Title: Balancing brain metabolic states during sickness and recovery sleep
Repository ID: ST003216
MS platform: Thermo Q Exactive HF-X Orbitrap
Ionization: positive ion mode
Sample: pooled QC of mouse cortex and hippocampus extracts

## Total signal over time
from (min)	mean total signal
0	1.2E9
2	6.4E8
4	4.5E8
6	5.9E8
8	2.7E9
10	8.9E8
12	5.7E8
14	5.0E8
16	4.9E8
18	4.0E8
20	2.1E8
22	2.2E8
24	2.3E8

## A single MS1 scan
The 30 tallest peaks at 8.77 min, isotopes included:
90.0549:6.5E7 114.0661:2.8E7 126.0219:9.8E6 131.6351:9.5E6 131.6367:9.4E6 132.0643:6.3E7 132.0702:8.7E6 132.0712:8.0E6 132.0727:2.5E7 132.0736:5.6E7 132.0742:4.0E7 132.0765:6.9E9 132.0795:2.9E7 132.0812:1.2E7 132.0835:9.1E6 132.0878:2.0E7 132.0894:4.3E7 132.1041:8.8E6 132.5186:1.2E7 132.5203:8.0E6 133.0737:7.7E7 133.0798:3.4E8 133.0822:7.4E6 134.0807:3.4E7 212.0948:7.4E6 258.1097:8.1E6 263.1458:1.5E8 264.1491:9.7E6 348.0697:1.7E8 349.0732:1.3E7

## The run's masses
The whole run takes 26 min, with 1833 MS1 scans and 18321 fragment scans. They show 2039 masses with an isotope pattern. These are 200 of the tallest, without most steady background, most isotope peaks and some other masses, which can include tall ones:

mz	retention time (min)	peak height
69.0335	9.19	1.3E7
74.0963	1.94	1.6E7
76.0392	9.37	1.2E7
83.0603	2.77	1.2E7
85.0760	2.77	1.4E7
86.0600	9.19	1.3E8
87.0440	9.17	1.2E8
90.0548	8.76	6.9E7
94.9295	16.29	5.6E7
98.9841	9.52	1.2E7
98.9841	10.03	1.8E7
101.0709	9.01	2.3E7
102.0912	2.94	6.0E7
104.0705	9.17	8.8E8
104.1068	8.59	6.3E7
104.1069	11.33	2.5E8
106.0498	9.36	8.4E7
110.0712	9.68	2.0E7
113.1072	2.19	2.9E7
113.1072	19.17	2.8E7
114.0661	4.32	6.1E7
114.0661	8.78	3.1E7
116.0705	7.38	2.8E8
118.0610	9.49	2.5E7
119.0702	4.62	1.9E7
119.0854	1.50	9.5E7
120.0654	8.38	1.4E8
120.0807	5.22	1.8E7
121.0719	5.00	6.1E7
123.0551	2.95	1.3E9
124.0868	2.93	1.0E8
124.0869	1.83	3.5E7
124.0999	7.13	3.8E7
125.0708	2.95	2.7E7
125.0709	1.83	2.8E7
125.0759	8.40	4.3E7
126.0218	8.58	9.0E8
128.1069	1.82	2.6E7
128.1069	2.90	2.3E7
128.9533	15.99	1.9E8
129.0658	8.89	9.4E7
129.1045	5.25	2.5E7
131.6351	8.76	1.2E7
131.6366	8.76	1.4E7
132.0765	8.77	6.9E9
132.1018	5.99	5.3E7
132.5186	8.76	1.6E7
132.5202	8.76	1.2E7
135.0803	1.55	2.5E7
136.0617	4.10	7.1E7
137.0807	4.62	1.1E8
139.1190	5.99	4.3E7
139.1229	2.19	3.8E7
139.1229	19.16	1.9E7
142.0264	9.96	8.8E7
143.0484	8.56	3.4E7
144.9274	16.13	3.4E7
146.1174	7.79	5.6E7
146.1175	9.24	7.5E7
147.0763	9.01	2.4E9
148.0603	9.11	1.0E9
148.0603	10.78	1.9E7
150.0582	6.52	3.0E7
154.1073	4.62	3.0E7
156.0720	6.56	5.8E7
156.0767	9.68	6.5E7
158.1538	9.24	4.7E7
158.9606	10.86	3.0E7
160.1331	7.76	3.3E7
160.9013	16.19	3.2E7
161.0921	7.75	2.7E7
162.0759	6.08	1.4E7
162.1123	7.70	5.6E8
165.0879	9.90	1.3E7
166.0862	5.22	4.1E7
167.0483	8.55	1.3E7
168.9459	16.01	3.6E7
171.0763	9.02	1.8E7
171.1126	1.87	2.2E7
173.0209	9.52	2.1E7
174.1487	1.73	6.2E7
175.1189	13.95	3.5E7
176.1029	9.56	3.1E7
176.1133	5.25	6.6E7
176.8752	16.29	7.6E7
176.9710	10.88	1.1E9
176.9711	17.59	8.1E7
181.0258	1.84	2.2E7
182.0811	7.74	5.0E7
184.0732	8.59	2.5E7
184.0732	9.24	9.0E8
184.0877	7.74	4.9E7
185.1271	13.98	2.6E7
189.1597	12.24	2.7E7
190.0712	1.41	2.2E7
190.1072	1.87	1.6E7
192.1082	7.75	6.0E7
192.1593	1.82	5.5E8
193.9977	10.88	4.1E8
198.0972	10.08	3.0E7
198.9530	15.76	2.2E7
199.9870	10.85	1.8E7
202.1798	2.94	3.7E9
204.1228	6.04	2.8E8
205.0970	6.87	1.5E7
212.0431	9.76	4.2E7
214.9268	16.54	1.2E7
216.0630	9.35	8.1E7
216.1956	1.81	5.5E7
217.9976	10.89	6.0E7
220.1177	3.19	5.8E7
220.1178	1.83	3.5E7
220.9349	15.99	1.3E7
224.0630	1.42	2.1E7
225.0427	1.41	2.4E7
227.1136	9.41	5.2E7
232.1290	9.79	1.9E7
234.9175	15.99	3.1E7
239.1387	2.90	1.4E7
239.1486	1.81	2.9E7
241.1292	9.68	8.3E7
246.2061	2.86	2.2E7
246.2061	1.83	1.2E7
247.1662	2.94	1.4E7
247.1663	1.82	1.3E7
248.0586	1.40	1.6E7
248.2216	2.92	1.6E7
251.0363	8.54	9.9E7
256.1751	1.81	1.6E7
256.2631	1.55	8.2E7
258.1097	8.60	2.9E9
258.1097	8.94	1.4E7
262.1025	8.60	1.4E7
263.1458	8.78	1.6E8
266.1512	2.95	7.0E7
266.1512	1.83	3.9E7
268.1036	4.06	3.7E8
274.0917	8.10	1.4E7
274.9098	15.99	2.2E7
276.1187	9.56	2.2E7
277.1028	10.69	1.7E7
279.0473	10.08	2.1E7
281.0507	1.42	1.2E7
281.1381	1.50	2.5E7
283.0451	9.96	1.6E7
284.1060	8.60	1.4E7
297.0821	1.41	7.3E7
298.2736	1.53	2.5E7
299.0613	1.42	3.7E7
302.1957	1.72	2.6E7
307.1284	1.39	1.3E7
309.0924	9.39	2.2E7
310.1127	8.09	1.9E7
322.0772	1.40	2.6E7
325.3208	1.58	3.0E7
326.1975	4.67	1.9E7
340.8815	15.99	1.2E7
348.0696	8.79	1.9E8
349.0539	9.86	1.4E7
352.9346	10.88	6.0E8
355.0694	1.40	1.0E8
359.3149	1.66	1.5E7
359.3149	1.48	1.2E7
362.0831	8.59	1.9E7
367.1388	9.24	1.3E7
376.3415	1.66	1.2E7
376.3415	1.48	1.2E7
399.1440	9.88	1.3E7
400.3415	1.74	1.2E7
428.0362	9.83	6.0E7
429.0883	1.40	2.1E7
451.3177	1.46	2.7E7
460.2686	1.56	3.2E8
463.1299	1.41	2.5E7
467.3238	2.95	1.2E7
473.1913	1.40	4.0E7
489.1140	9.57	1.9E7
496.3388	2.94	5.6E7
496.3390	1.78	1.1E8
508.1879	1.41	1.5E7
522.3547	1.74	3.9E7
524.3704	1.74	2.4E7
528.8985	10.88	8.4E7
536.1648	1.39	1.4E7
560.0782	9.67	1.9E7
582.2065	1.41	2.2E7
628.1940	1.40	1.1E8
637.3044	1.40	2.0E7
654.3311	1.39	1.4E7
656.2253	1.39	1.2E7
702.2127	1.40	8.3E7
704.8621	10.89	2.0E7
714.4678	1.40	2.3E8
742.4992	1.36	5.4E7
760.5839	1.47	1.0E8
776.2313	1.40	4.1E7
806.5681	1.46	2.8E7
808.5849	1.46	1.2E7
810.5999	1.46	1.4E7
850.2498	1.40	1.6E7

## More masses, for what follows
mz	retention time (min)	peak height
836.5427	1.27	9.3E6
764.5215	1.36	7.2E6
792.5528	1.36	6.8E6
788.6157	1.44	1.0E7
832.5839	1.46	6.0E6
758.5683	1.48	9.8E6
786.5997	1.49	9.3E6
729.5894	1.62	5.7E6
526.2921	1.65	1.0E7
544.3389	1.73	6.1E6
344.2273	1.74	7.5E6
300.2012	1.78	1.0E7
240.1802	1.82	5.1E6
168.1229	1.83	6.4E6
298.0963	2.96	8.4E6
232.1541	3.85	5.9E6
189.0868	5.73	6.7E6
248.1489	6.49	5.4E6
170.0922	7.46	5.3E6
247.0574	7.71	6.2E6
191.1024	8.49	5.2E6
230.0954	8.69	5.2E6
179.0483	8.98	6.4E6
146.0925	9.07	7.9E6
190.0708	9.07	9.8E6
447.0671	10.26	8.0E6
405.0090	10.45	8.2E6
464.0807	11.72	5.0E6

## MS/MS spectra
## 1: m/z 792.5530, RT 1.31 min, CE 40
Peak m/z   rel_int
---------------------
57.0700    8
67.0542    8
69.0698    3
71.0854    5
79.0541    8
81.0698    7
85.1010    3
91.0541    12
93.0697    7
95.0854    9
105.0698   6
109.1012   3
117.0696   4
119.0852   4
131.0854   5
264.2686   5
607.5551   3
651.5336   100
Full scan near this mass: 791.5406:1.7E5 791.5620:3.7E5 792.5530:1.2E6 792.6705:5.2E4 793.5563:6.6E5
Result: Lipid: PE 40:6 (C45H78NO8P, [M+H]+). Only the total of carbons and double bonds is known.
Annotated peaks:
m/z 57.0700 C4H9+
m/z 67.0542 C5H7+
m/z 71.0854 C5H11+
m/z 79.0541 C6H7+
m/z 81.0698 C6H9+
m/z 91.0541 C7H7+
m/z 93.0697 C7H9+
m/z 95.0854 C7H11+
m/z 105.0698 C8H9+
m/z 117.0696 C9H9+
m/z 131.0854 C10H11+
m/z 264.2686 C18H34N+
m/z 651.5336 C43H71O4+ (loss of C2H8NO4P)

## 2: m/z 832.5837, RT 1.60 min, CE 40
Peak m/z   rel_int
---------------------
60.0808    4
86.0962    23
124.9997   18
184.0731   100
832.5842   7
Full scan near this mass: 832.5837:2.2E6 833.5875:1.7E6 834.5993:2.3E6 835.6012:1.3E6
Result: [M+H]+ of PC 40:7, C48H82NO8P. (p = 0.93).
Annotated peaks:
m/z 86.0962 C5H12N+
m/z 124.9997 C2H6O4P+
m/z 184.0731 C5H15NO4P+
m/z 832.5842 C48H83NO8P+ precursor

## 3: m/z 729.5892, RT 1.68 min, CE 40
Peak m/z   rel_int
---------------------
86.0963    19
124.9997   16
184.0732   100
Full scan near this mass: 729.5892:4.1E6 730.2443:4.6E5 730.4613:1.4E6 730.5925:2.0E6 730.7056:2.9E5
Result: Fragments are those of a sphingomyelin. Mass fits SM 36:2;O2, C41H81N2O6P, as [M+H]+. Sum composition; the individual chains are not resolved.
Annotated peaks:
m/z 86.0963 C5H12N+
m/z 124.9997 C2H6O4P+
m/z 184.0732 C5H15NO4P+

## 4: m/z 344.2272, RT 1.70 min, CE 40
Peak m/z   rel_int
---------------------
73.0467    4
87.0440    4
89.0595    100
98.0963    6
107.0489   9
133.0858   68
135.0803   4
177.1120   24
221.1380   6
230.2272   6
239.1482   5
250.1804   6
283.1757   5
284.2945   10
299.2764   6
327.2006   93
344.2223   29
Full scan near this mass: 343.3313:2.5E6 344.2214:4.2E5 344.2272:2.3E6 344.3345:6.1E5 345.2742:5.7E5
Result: Best structure, with high confidence: heptaethylene glycol, OCCOCCOCCOCCOCCOCCOCCO (C14H30O8, [M+NH4]+). (p = 0.94). Likely class: Organooxygen compounds.
Chance of each structure for C14H30O8 [M+NH4]+:
heptaethylene glycol, OCCOCCOCCOCCOCCOCCOCCO 94%
something else 6%
Annotated peaks:
m/z 87.0440 C4H7O2+
m/z 89.0595 C4H9O2+ (piece *CCOCCO)
m/z 107.0489 C7H7O+
m/z 133.0858 C6H13O3+ (piece *CCOCCOCCO)
m/z 135.0803 C9H11O+
m/z 177.1120 C8H17O4+ (piece *CCOCCOCCOCCO)
m/z 239.1482 C10H23O6+ (piece *OCCOCCOCCOCCOCCO)
m/z 283.1757 C12H27O7+ (piece *OCCOCCOCCOCCOCCOCCO)
m/z 327.2006 C14H31O8+ (loss of NH3)

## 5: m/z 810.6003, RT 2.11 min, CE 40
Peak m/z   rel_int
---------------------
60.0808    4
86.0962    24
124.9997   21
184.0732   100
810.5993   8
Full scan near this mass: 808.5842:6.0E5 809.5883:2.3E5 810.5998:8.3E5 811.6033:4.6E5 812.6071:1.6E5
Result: Level 3: PC 38:4 | C46H84NO8P | [M+H]+.
Annotated peaks:
m/z 86.0962 C5H12N+
m/z 124.9997 C2H6O4P+
m/z 184.0732 C5H15NO4P+
m/z 810.5993 C46H85NO8P+ precursor

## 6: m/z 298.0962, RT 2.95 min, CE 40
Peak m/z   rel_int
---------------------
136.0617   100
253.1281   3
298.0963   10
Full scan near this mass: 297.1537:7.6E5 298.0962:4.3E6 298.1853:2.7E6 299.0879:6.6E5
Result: [M+H]+, C11H15N5O3S, CSCC1OC(n2cnc3c(N)ncnc32)C(O)C1O, 5'-methylthioadenosine [level 2] Stereochemistry is not determined. Class: Nucleosides, nucleotides, and analogues / 5-deoxyribonucleosides.
Annotated peaks:
m/z 136.0617 C5H6N5+ protonated adenine
m/z 298.0963 C11H16N5O3S+ precursor

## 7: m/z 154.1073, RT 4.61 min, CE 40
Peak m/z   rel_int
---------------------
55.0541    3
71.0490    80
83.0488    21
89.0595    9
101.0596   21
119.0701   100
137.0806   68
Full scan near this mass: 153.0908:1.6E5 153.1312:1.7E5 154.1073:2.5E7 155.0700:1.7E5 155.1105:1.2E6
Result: Likely Pentaerythritol, OCC(CO)(CO)CO (C5H12O4, [M+NH4]+). (p = 0.74). Likely class: Organooxygen compounds.
Chance of each structure for C5H12O4 [M+NH4]+:
Pentaerythritol, OCC(CO)(CO)CO 74%
2-Methylerythritol, CC(O)(CO)C(O)CO 3%
something else 23%
Annotated peaks:
m/z 71.0490 C4H7O+
m/z 83.0488 C5H7O+
m/z 89.0595 C4H9O2+
m/z 101.0596 C5H9O2+ (loss of 2 H2O + NH3)
m/z 119.0701 C5H11O3+ (loss of H2O + NH3)
m/z 137.0806 C5H13O4+ (loss of NH3)

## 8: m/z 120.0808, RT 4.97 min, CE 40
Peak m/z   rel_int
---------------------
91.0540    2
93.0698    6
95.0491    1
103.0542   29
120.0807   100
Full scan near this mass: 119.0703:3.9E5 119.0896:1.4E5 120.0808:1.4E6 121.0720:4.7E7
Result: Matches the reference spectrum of Phenylethanolamine. Formula C8H11NO, ion [M+H-H2O]+, structure NCC(O)c1ccccc1. Isomers are not excluded.
Annotated peaks:
m/z 91.0540 C7H7+ benzyl/tropylium
m/z 93.0698 C7H9+ (loss of HCN)
m/z 103.0542 C8H7+ (loss of NH3)
m/z 120.0807 C8H10N+ precursor

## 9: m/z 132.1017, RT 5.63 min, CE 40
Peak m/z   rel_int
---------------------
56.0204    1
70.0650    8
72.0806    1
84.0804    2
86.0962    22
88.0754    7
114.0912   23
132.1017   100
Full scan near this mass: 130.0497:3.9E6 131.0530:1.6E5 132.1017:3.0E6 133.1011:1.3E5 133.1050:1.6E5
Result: Formula C6H13NO2, ion [M+H]+. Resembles 4-(2-Hydroxyethyl)morpholine (C1CN(CCO)CCO1) but not peak for peak; possibly an isomer.
Annotated peaks:
m/z 70.0650 C4H8N+ (loss of C2H6O2)
m/z 84.0804 C5H10N+ (loss of CH4O2)
m/z 86.0962 C5H12N+ (loss of CH2O2)
m/z 88.0754 C4H10NO+ (loss of C2H4O)
m/z 114.0912 C6H12NO+ (loss of H2O)
m/z 132.1017 C6H14NO2+ precursor

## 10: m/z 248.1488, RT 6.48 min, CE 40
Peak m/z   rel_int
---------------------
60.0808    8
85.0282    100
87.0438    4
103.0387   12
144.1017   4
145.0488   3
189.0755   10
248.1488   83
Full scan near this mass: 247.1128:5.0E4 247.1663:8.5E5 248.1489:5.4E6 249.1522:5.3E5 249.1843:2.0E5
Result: Lipid CAR 4:0;O (C11H21NO5, [M+H]+), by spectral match. Class: acylcarnitine.
Annotated peaks:
m/z 60.0808 C3H10N+ (loss of C8H12O5)
m/z 85.0282 C4H5O2+ (loss of C7H17NO3)
m/z 103.0387 C4H7O3+ (loss of C7H15NO2)
m/z 144.1017 C7H14NO2+ (loss of C4H8O3)
m/z 189.0755 C8H13O5+ (loss of C3H9N)
m/z 248.1488 C11H22NO5+ precursor

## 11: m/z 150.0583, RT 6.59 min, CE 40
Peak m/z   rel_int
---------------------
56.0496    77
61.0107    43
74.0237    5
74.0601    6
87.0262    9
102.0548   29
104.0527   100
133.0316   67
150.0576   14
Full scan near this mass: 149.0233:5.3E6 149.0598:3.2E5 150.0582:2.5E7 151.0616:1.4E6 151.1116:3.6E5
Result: Methionine, C5H11NO2S, [M+H]+, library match (level 2). SMILES CSCCC(N)C(=O)O. Compound class: Carboxylic acids and derivatives.
Annotated peaks:
m/z 56.0496 C3H6N+ (loss of C2H6O2S)
m/z 61.0107 C2H5S+ (loss of C3H7NO2)
m/z 74.0237 C2H4NO2+ (loss of C3H8S)
m/z 74.0601 C3H8NO+ (loss of C2H4OS)
m/z 87.0262 C4H7S+ (loss of CH5NO2)
m/z 102.0548 C4H8NO2+ (loss of CH4S)
m/z 104.0527 C4H10NS+ (loss of CH2O2)
m/z 133.0316 C5H9O2S+ (loss of NH3)
m/z 150.0576 C5H12NO2S+ precursor

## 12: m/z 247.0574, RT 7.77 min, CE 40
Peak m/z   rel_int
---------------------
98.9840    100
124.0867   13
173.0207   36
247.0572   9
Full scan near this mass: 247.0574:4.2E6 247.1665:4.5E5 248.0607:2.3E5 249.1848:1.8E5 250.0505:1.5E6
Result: Likely glycero-3-phospho-(1'-glycerol), O=P(O)(OCC(O)CO)OCC(O)CO (C6H15O8P, [M+H]+). (p = 0.72).
Chance of each structure for C6H15O8P [M+H]+:
glycero-3-phospho-(1'-glycerol), O=P(O)(OCC(O)CO)OCC(O)CO 72%
O=P(O)(OCC(O)CO)OC(CO)CO 4%
something else 24%
Annotated peaks:
m/z 98.9840 H4O4P+ (loss of C6H12O4)
m/z 173.0207 C3H10O6P+ (loss of C3H6O2)
m/z 247.0572 C6H16O8P+ precursor

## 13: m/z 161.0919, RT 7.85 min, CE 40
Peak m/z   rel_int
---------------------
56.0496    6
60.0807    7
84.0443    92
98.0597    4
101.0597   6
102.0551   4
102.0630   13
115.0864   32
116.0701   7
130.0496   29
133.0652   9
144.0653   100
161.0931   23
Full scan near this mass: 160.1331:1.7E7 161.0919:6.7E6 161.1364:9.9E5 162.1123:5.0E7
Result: Tentatively N5-methylglutamine, CNC(=O)CCC(N)C(=O)O (C6H12N2O3, [M+H]+). (p = 0.69). Likely class: Carboxylic acids and derivatives.
Chance of each structure for C6H12N2O3 [M+H]+:
N5-methylglutamine, CNC(=O)CCC(N)C(=O)O 69%
something else 31%
Annotated peaks:
m/z 56.0496 C3H6N+ (loss of C3H7NO3)
m/z 60.0807 C3H10N+ (loss of C3H3NO3)
m/z 84.0443 C4H6NO+ (loss of C2H7NO2)
m/z 98.0597 C5H8NO+ (loss of CH5NO2)
m/z 101.0597 C5H9O2+ (loss of CH4N2O)
m/z 115.0864 C5H11N2O+ (loss of CH2O2)
m/z 116.0701 C5H10NO2+ (loss of CH3NO)
m/z 130.0496 C5H8NO3+ (loss of CH5N)
m/z 144.0653 C6H10NO3+ (loss of NH3)
m/z 161.0931 C6H13N2O3+ precursor

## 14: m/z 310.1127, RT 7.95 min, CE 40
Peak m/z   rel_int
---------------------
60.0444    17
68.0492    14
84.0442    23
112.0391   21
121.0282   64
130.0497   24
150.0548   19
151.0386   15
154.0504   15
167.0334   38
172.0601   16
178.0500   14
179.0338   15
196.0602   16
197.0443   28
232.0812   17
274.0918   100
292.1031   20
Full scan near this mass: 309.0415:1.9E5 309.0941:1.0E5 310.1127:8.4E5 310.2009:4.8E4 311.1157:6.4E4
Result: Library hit: N-acetylneuraminate; C11H19NO9; [M+H]+; CC(=O)NC1C(O)CC(O)(C(=O)O)OC1C(O)C(O)CO. Could also be Aceneuramic acid (CC(=O)NC(C(O)CC(=O)C(=O)O)C(O)C(O)C(O)CO). Class: Organic oxygen compounds > Organooxygen compounds.
Annotated peaks:
m/z 60.0444 C2H6NO+
m/z 68.0492 C4H6N+
m/z 84.0442 C4H6NO+
m/z 112.0391 C5H6NO2+ (loss of C6H14O7)
m/z 121.0282 C7H5O2+
m/z 130.0497 C5H8NO3+ (loss of C6H12O6)
m/z 150.0548 C8H8NO2+
m/z 151.0386 C8H7O3+
m/z 154.0504 C7H8NO3+
m/z 167.0334 C8H7O4+
m/z 172.0601 C7H10NO4+ (loss of C4H10O5)
m/z 178.0500 C9H8NO3+
m/z 179.0338 C9H7O4+
m/z 196.0602 C9H10NO4+
m/z 197.0443 C9H9O5+
m/z 232.0812 C9H14NO6+ (loss of C2H6O3)
m/z 274.0918 C11H16NO7+ (loss of 2 H2O)
m/z 292.1031 C11H18NO8+ (loss of H2O)

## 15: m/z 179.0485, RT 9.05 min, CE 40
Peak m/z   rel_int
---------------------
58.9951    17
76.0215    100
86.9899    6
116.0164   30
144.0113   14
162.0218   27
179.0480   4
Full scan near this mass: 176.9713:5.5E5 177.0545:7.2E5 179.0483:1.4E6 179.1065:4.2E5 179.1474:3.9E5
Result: [M+H]+, C5H10N2O3S, NC(CS)C(=O)NCC(=O)O, Cys-gly [level 2].
Annotated peaks:
m/z 58.9951 C2H3S+ (loss of C3H8N2O3)
m/z 76.0215 C2H6NS+ (loss of C3H5NO3)
m/z 86.9899 C3H3OS+ (loss of C2H8N2O2)
m/z 116.0164 C4H6NOS+ (loss of CH5NO2)
m/z 144.0113 C5H6NO2S+ (loss of H2O + NH3)
m/z 162.0218 C5H8NO3S+ (loss of NH3)
m/z 179.0480 C5H11N2O3S+ precursor

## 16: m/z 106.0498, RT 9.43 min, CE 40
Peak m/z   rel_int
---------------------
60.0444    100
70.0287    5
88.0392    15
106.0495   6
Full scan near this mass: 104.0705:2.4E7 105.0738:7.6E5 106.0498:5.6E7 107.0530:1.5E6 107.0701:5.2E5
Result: Best structure, with high confidence: SERINE, NC(CO)C(=O)O (C3H7NO3, [M+H]+). (p = 0.92).
Chance of each structure for C3H7NO3 [M+H]+:
SERINE, NC(CO)C(=O)O 92%
something else 8%
Annotated peaks:
m/z 60.0444 C2H6NO+ (loss of CH2O2)
m/z 70.0287 C3H4NO+ (loss of 2 H2O)
m/z 88.0392 C3H6NO2+ (loss of H2O)
m/z 106.0495 C3H8NO3+ precursor

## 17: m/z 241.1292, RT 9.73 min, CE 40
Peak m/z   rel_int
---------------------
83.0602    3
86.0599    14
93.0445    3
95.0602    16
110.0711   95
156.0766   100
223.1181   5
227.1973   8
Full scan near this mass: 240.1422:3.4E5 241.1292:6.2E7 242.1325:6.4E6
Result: Best structure, with high confidence: Homocarnosine, NCCCC(=O)NC(Cc1cnc[nH]1)C(=O)O (C10H16N4O3, [M+H]+). (p = 0.96). Likely class: Peptidomimetics.
Chance of each structure for C10H16N4O3 [M+H]+:
Homocarnosine, NCCCC(=O)NC(Cc1cnc[nH]1)C(=O)O 96%
something else 4%
Annotated peaks:
m/z 86.0599 C4H8NO+ (piece *C(=O)CCCN)
m/z 95.0602 C5H7N2+ (loss of C5H10N2O3)
m/z 110.0711 C5H8N3+ histidine immonium
m/z 156.0766 C6H10N3O2+ (piece *NC(Cc1cnc[nH]1)C(=O)O)
m/z 223.1181 C10H15N4O2+ (loss of H2O)

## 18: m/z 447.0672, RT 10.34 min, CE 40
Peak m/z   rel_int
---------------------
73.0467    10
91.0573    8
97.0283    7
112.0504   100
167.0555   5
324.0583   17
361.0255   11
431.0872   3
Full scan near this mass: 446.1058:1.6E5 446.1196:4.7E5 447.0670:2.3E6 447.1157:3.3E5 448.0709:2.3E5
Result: [M+H]+ of C11H20N4O11P2; probably Cdp-ethanolamine, NCCOP(=O)(O)OP(=O)(O)OCC1OC(n2ccc(N)nc2=O)C(O)C1O or a near isomer. (p = 0.78).
Chance of each structure for C11H20N4O11P2 [M+H]+:
Cdp-ethanolamine, NCCOP(=O)(O)OP(=O)(O)OCC1OC(n2ccc(N)nc2=O)C(O)C1O 23%
something else 77%
Annotated peaks:
m/z 97.0283 C5H5O2+
m/z 112.0504 C4H6N3O+
m/z 324.0583 C9H15N3O8P+ (loss of C2H6NO3P)

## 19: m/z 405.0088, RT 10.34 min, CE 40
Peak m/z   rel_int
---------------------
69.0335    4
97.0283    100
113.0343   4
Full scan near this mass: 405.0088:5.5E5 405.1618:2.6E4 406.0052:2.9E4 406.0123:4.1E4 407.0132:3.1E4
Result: Neutral formula C9H14N2O12P2 ([M+H]+); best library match Uridine 5'-diphosphate, SMILES OP(=O)(O)OP(=O)(O)OCC1OC(n2ccc(=O)[nH]c2=O)C(O)C1O. Stereochemistry is not determined. Compound class: Pyrimidine nucleotides.
Annotated peaks:
m/z 69.0335 C4H5O+
m/z 97.0283 C5H5O2+
m/z 113.0343 C4H5N2O2+ (piece *n1ccc(=O)[nH]c1=O)

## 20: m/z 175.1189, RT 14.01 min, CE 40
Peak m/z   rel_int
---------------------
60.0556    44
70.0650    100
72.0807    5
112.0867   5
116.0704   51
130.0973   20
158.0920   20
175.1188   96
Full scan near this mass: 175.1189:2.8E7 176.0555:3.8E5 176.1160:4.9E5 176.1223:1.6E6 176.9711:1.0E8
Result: Putatively Arginine (C6H14N4O2, [M+H]+): N=C(N)NCCCC(N)C(=O)O. (Organic acids and derivatives / Carboxylic acids and derivatives).
Annotated peaks:
m/z 70.0650 C4H8N+ (loss of C2H7N3O2)
m/z 72.0807 C4H10N+ (loss of C2H5N3O2)
m/z 112.0867 C5H10N3+ (loss of CH5NO2)
m/z 116.0704 C5H10NO2+ (piece *CCCC(N)C(=O)O)
m/z 130.0973 C5H12N3O+ (loss of CH3NO)
m/z 158.0920 C6H12N3O2+ (loss of NH3)
m/z 175.1188 C6H15N4O2+ precursor

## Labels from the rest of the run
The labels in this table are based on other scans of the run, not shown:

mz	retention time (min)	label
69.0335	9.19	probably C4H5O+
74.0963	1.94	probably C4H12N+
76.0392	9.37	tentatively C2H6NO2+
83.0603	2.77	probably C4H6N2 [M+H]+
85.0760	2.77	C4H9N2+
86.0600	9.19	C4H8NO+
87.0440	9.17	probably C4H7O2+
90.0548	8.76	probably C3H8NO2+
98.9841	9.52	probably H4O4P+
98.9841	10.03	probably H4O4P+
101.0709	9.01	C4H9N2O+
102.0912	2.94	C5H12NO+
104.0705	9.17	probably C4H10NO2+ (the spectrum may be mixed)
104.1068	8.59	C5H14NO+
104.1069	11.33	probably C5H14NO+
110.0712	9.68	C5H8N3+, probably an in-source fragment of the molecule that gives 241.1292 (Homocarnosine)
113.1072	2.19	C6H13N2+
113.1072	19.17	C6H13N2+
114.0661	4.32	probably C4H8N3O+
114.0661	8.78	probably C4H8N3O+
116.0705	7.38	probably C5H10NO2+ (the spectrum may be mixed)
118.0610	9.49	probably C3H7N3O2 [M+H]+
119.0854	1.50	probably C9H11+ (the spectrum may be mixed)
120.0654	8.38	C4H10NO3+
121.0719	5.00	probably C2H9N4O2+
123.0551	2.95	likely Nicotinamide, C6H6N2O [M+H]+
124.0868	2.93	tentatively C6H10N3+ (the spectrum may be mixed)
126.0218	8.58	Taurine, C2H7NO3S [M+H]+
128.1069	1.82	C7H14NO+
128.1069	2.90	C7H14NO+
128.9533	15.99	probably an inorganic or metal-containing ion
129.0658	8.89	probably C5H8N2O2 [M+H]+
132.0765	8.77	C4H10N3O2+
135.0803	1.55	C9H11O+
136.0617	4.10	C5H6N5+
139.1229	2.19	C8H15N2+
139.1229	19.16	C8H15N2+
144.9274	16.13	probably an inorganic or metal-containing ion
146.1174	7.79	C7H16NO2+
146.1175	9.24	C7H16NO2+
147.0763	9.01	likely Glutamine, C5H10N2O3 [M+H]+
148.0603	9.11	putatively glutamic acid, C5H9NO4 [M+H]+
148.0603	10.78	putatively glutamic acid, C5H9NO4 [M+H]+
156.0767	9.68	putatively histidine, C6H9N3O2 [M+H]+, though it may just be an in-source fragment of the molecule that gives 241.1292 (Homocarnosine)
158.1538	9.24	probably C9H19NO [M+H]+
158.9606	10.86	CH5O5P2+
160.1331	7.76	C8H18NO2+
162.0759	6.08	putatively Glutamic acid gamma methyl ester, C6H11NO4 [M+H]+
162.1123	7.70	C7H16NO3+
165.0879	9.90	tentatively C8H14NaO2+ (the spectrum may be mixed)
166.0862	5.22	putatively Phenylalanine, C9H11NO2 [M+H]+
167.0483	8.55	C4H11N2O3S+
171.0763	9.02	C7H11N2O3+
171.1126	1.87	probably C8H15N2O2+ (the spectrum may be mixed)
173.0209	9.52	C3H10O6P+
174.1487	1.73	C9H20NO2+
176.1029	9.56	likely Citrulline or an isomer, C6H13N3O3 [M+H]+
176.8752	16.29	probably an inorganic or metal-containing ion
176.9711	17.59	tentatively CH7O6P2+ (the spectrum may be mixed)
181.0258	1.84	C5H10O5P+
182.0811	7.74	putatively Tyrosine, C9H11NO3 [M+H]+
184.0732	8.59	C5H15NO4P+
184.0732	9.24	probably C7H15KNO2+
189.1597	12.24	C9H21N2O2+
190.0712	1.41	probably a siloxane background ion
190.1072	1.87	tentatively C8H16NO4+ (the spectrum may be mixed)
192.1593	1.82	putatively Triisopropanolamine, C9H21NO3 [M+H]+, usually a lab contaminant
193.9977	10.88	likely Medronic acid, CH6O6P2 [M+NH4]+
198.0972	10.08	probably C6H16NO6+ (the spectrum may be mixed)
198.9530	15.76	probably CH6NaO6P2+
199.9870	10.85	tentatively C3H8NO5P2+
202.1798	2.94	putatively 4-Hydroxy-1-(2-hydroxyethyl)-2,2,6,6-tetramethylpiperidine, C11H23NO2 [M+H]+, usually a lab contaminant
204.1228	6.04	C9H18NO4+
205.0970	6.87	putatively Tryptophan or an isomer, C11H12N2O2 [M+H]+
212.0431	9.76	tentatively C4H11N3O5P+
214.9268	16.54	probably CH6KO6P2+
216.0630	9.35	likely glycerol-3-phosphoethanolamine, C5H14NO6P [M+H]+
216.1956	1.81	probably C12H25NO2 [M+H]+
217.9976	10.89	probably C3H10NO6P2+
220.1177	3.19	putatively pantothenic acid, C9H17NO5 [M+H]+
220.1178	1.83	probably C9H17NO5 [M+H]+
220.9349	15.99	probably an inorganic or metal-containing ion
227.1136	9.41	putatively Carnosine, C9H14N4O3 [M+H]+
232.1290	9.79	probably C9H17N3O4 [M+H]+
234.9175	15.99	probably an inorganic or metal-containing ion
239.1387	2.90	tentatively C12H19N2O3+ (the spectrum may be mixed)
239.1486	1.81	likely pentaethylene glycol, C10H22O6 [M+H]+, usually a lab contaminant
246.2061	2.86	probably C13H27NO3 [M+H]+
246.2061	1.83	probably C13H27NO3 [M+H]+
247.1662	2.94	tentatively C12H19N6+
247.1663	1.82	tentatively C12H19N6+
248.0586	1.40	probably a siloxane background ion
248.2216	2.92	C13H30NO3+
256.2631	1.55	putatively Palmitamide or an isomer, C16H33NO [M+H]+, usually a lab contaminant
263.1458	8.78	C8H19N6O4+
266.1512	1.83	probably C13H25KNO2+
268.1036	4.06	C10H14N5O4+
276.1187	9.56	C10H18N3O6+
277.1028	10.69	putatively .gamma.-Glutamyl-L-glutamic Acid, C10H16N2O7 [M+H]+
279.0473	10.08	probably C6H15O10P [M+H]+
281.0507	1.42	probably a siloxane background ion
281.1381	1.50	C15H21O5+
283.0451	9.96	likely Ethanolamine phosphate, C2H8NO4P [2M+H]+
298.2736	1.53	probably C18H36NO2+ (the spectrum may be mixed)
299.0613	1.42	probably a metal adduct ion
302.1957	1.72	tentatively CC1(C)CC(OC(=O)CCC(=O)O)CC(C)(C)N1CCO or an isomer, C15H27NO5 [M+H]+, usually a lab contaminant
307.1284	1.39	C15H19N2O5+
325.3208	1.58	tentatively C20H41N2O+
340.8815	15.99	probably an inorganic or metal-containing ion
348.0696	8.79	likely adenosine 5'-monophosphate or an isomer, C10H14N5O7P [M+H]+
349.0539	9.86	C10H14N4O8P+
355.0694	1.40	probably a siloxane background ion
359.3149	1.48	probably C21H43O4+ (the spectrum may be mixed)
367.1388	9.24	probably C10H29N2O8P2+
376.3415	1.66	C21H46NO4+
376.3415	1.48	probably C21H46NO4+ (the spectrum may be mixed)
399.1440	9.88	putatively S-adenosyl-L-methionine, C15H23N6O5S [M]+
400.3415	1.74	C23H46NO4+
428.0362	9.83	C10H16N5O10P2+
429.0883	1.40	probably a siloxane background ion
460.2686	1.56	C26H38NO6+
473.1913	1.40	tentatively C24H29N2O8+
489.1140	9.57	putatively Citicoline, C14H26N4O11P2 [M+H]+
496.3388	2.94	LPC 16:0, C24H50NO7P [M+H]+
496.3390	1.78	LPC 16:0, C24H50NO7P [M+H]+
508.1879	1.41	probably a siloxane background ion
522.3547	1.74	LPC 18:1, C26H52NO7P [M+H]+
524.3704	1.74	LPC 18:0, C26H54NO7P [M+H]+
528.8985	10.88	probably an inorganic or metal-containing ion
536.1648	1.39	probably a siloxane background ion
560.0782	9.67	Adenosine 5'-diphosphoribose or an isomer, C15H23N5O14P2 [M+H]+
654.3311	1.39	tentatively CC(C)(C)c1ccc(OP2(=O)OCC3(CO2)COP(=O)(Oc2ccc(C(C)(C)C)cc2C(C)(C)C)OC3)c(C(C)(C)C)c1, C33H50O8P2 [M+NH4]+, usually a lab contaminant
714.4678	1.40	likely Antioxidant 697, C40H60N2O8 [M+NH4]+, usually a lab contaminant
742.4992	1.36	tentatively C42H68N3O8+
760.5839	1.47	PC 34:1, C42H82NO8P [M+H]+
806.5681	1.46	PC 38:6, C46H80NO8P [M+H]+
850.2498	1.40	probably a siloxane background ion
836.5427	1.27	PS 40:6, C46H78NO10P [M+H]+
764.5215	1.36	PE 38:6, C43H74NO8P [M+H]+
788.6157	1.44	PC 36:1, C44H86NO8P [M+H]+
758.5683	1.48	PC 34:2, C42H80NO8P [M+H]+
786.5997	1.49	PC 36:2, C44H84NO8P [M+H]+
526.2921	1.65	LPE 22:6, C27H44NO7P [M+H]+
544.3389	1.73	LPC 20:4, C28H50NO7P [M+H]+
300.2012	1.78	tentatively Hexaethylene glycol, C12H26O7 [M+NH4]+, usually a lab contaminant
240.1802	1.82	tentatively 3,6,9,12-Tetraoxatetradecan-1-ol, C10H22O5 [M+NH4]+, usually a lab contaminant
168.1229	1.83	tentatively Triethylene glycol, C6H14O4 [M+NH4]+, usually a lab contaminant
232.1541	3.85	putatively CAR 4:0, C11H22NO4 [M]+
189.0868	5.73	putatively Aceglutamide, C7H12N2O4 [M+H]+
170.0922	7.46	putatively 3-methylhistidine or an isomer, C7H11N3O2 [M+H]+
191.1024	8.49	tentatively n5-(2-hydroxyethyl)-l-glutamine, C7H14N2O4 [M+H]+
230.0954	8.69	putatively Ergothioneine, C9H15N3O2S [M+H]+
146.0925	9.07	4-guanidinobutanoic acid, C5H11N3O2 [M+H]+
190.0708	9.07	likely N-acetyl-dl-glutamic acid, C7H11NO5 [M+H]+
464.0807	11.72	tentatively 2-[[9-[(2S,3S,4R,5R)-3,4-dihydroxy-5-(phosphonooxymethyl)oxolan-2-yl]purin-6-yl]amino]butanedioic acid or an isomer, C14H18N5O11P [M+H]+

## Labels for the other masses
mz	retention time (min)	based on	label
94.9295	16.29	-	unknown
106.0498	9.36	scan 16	SERINE, C3H7NO3 [M+H]+
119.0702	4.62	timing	probably [M+H-H2O]+ of the molecule that gives 154.1073 (likely Pentaerythritol)
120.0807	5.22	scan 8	putatively Phenylethanolamine, C8H11NO [M+H-H2O]+
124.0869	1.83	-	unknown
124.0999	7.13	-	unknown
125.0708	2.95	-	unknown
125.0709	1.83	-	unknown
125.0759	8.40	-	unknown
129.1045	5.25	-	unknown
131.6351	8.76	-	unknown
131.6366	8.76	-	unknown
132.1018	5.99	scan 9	tentatively 4-(2-Hydroxyethyl)morpholine or an isomer, C6H13NO2 [M+H]+, usually a lab contaminant
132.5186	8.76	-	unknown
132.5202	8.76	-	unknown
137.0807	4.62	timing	probably [M+H]+ of the molecule that gives 154.1073 (likely Pentaerythritol)
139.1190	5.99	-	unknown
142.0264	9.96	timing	probably [M+H]+ of the molecule that gives 283.0451 (likely Ethanolamine phosphate)
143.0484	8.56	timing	probably [M+NH4]+ of the molecule that gives 126.0218 (Taurine)
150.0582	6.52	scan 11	putatively Methionine, C5H11NO2S [M+H]+
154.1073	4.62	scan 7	likely Pentaerythritol, C5H12O4 [M+NH4]+
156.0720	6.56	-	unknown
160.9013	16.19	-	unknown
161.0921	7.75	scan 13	tentatively N5-methylglutamine, C6H12N2O3 [M+H]+
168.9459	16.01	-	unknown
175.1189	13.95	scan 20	putatively Arginine, C6H14N4O2 [M+H]+
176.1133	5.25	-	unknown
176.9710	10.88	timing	probably [M+H]+ of the molecule that gives 193.9977 (likely Medronic acid)
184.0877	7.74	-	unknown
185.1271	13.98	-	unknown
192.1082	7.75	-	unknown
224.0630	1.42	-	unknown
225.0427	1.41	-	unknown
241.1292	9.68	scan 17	Homocarnosine, C10H16N4O3 [M+H]+
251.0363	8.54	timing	probably [2M+H]+ of the molecule that gives 126.0218 (Taurine)
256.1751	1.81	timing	probably [M+NH4]+ of the molecule that gives 239.1486 (likely pentaethylene glycol), usually a lab contaminant
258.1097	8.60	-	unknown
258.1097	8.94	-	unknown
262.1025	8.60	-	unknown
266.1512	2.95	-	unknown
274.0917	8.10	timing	probably [M+H-2H2O]+ of the molecule that gives 310.1127 (putatively N-acetylneuraminate or an isomer)
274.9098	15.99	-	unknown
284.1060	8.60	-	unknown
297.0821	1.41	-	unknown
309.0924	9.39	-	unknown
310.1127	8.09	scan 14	putatively N-acetylneuraminate or an isomer, C11H19NO9 [M+H]+
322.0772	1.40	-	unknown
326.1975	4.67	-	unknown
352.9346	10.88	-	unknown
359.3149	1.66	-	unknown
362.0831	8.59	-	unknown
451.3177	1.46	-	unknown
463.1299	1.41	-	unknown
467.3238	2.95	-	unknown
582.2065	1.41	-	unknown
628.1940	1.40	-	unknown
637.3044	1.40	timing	probably [M+H]+ of the molecule that gives 654.3311 (C33H50O8P2), usually a lab contaminant
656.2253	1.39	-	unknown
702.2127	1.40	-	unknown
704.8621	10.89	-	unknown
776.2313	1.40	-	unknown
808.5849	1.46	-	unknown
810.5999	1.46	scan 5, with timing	PC 38:4, C46H84NO8P [M+H]+, though it may just be [M+Na]+ of the molecule that gives 788.6157 (PC 36:1)
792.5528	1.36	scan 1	PE 40:6, C45H78NO8P [M+H]+
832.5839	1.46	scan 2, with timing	PC 40:7, C48H82NO8P [M+H]+, though it may just be [M+Na]+ of the molecule that gives 810.5999 (PC 38:4)
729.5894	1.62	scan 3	SM 36:2;O2, C41H81N2O6P [M+H]+
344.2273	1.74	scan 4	heptaethylene glycol, C14H30O8 [M+NH4]+, usually a lab contaminant
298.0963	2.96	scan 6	putatively 5'-methylthioadenosine, C11H15N5O3S [M+H]+
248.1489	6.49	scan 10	putatively CAR 4:0;O, C11H21NO5 [M+H]+
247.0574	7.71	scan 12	likely glycero-3-phospho-(1'-glycerol), C6H15O8P [M+H]+
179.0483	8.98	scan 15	putatively Cys-gly, C5H10N2O3S [M+H]+
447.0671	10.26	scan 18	likely Cdp-ethanolamine or an isomer, C11H20N4O11P2 [M+H]+
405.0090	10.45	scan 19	putatively Uridine 5'-diphosphate, C9H14N2O12P2 [M+H]+

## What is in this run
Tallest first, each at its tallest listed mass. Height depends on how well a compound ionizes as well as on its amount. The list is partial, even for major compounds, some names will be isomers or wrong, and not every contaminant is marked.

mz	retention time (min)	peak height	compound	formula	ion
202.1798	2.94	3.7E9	putatively 4-Hydroxy-1-(2-hydroxyethyl)-2,2,6,6-tetramethylpiperidine, usually a lab contaminant	C11H23NO2	[M+H]+
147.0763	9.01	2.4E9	likely Glutamine	C5H10N2O3	[M+H]+
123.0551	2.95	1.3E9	likely Nicotinamide	C6H6N2O	[M+H]+
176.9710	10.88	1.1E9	likely Medronic acid	CH6O6P2	probably [M+H]+
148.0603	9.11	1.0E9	putatively glutamic acid	C5H9NO4	[M+H]+
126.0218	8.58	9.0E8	Taurine	C2H7NO3S	[M+H]+
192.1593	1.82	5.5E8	putatively Triisopropanolamine, usually a lab contaminant	C9H21NO3	[M+H]+
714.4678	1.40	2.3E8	likely Antioxidant 697, usually a lab contaminant	C40H60N2O8	[M+NH4]+
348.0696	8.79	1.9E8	likely adenosine 5'-monophosphate or an isomer	C10H14N5O7P	[M+H]+
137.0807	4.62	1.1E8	likely Pentaerythritol	C5H12O4	probably [M+H]+
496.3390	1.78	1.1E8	LPC 16:0	C24H50NO7P	[M+H]+
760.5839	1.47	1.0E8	PC 34:1	C42H82NO8P	[M+H]+
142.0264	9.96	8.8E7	likely Ethanolamine phosphate	C2H8NO4P	probably [M+H]+
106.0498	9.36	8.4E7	SERINE	C3H7NO3	[M+H]+
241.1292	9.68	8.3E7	Homocarnosine	C10H16N4O3	[M+H]+
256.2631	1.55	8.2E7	putatively Palmitamide or an isomer, usually a lab contaminant	C16H33NO	[M+H]+
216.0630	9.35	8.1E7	likely glycerol-3-phosphoethanolamine	C5H14NO6P	[M+H]+
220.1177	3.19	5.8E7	putatively pantothenic acid	C9H17NO5	[M+H]+
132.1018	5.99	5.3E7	tentatively 4-(2-Hydroxyethyl)morpholine or an isomer, usually a lab contaminant	C6H13NO2	[M+H]+
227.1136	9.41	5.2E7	putatively Carnosine	C9H14N4O3	[M+H]+
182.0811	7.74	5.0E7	putatively Tyrosine	C9H11NO3	[M+H]+
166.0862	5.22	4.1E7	putatively Phenylalanine	C9H11NO2	[M+H]+
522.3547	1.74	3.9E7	LPC 18:1	C26H52NO7P	[M+H]+
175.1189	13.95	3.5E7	putatively Arginine	C6H14N4O2	[M+H]+
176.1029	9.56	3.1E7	likely Citrulline or an isomer	C6H13N3O3	[M+H]+
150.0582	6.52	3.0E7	putatively Methionine	C5H11NO2S	[M+H]+
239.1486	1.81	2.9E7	likely pentaethylene glycol, usually a lab contaminant	C10H22O6	[M+H]+
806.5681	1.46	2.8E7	PC 38:6	C46H80NO8P	[M+H]+
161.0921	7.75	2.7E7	tentatively N5-methylglutamine	C6H12N2O3	[M+H]+
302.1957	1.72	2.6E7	tentatively CC1(C)CC(OC(=O)CCC(=O)O)CC(C)(C)N1CCO or an isomer, usually a lab contaminant	C15H27NO5	[M+H]+
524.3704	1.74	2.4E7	LPC 18:0	C26H54NO7P	[M+H]+
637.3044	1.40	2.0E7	tentatively CC(C)(C)c1ccc(OP2(=O)OCC3(CO2)COP(=O)(Oc2ccc(C(C)(C)C)cc2C(C)(C)C)OC3)c(C(C)(C)C)c1, usually a lab contaminant	C33H50O8P2	probably [M+H]+
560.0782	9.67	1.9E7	Adenosine 5'-diphosphoribose or an isomer	C15H23N5O14P2	[M+H]+
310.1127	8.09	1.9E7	putatively N-acetylneuraminate or an isomer	C11H19NO9	[M+H]+
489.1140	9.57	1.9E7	putatively Citicoline	C14H26N4O11P2	[M+H]+
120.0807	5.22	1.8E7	putatively Phenylethanolamine	C8H11NO	[M+H-H2O]+
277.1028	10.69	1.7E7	putatively .gamma.-Glutamyl-L-glutamic Acid	C10H16N2O7	[M+H]+
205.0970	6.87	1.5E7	putatively Tryptophan or an isomer	C11H12N2O2	[M+H]+
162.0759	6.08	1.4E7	putatively Glutamic acid gamma methyl ester	C6H11NO4	[M+H]+
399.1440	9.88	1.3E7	putatively S-adenosyl-L-methionine	C15H23N6O5S	[M]+
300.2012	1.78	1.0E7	tentatively Hexaethylene glycol, usually a lab contaminant	C12H26O7	[M+NH4]+
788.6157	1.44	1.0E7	PC 36:1	C44H86NO8P	[M+H]+
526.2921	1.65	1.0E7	LPE 22:6	C27H44NO7P	[M+H]+
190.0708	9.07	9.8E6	likely N-acetyl-dl-glutamic acid	C7H11NO5	[M+H]+
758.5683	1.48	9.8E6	PC 34:2	C42H80NO8P	[M+H]+
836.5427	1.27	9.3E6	PS 40:6	C46H78NO10P	[M+H]+
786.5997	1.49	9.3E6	PC 36:2	C44H84NO8P	[M+H]+
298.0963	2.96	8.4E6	putatively 5'-methylthioadenosine	C11H15N5O3S	[M+H]+
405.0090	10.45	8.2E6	putatively Uridine 5'-diphosphate	C9H14N2O12P2	[M+H]+
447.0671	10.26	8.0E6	likely Cdp-ethanolamine or an isomer	C11H20N4O11P2	[M+H]+
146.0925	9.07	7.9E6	4-guanidinobutanoic acid	C5H11N3O2	[M+H]+
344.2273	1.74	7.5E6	heptaethylene glycol, usually a lab contaminant	C14H30O8	[M+NH4]+
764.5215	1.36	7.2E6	PE 38:6	C43H74NO8P	[M+H]+
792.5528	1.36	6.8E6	PE 40:6	C45H78NO8P	[M+H]+
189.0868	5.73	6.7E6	putatively Aceglutamide	C7H12N2O4	[M+H]+
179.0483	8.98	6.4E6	putatively Cys-gly	C5H10N2O3S	[M+H]+
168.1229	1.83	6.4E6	tentatively Triethylene glycol, usually a lab contaminant	C6H14O4	[M+NH4]+
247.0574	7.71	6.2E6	likely glycero-3-phospho-(1'-glycerol)	C6H15O8P	[M+H]+
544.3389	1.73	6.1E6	LPC 20:4	C28H50NO7P	[M+H]+
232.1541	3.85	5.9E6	putatively CAR 4:0	C11H22NO4	[M]+
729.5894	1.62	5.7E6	SM 36:2;O2	C41H81N2O6P	[M+H]+
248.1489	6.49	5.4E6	putatively CAR 4:0;O	C11H21NO5	[M+H]+
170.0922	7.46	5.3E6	putatively 3-methylhistidine or an isomer	C7H11N3O2	[M+H]+
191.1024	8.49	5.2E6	tentatively n5-(2-hydroxyethyl)-l-glutamine	C7H14N2O4	[M+H]+
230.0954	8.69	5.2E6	putatively Ergothioneine	C9H15N3O2S	[M+H]+
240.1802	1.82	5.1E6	tentatively 3,6,9,12-Tetraoxatetradecan-1-ol, usually a lab contaminant	C10H22O5	[M+NH4]+
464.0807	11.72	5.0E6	tentatively 2-[[9-[(2S,3S,4R,5R)-3,4-dihydroxy-5-(phosphonooxymethyl)oxolan-2-yl]purin-6-yl]amino]butanedioic acid or an isomer	C14H18N5O11P	[M+H]+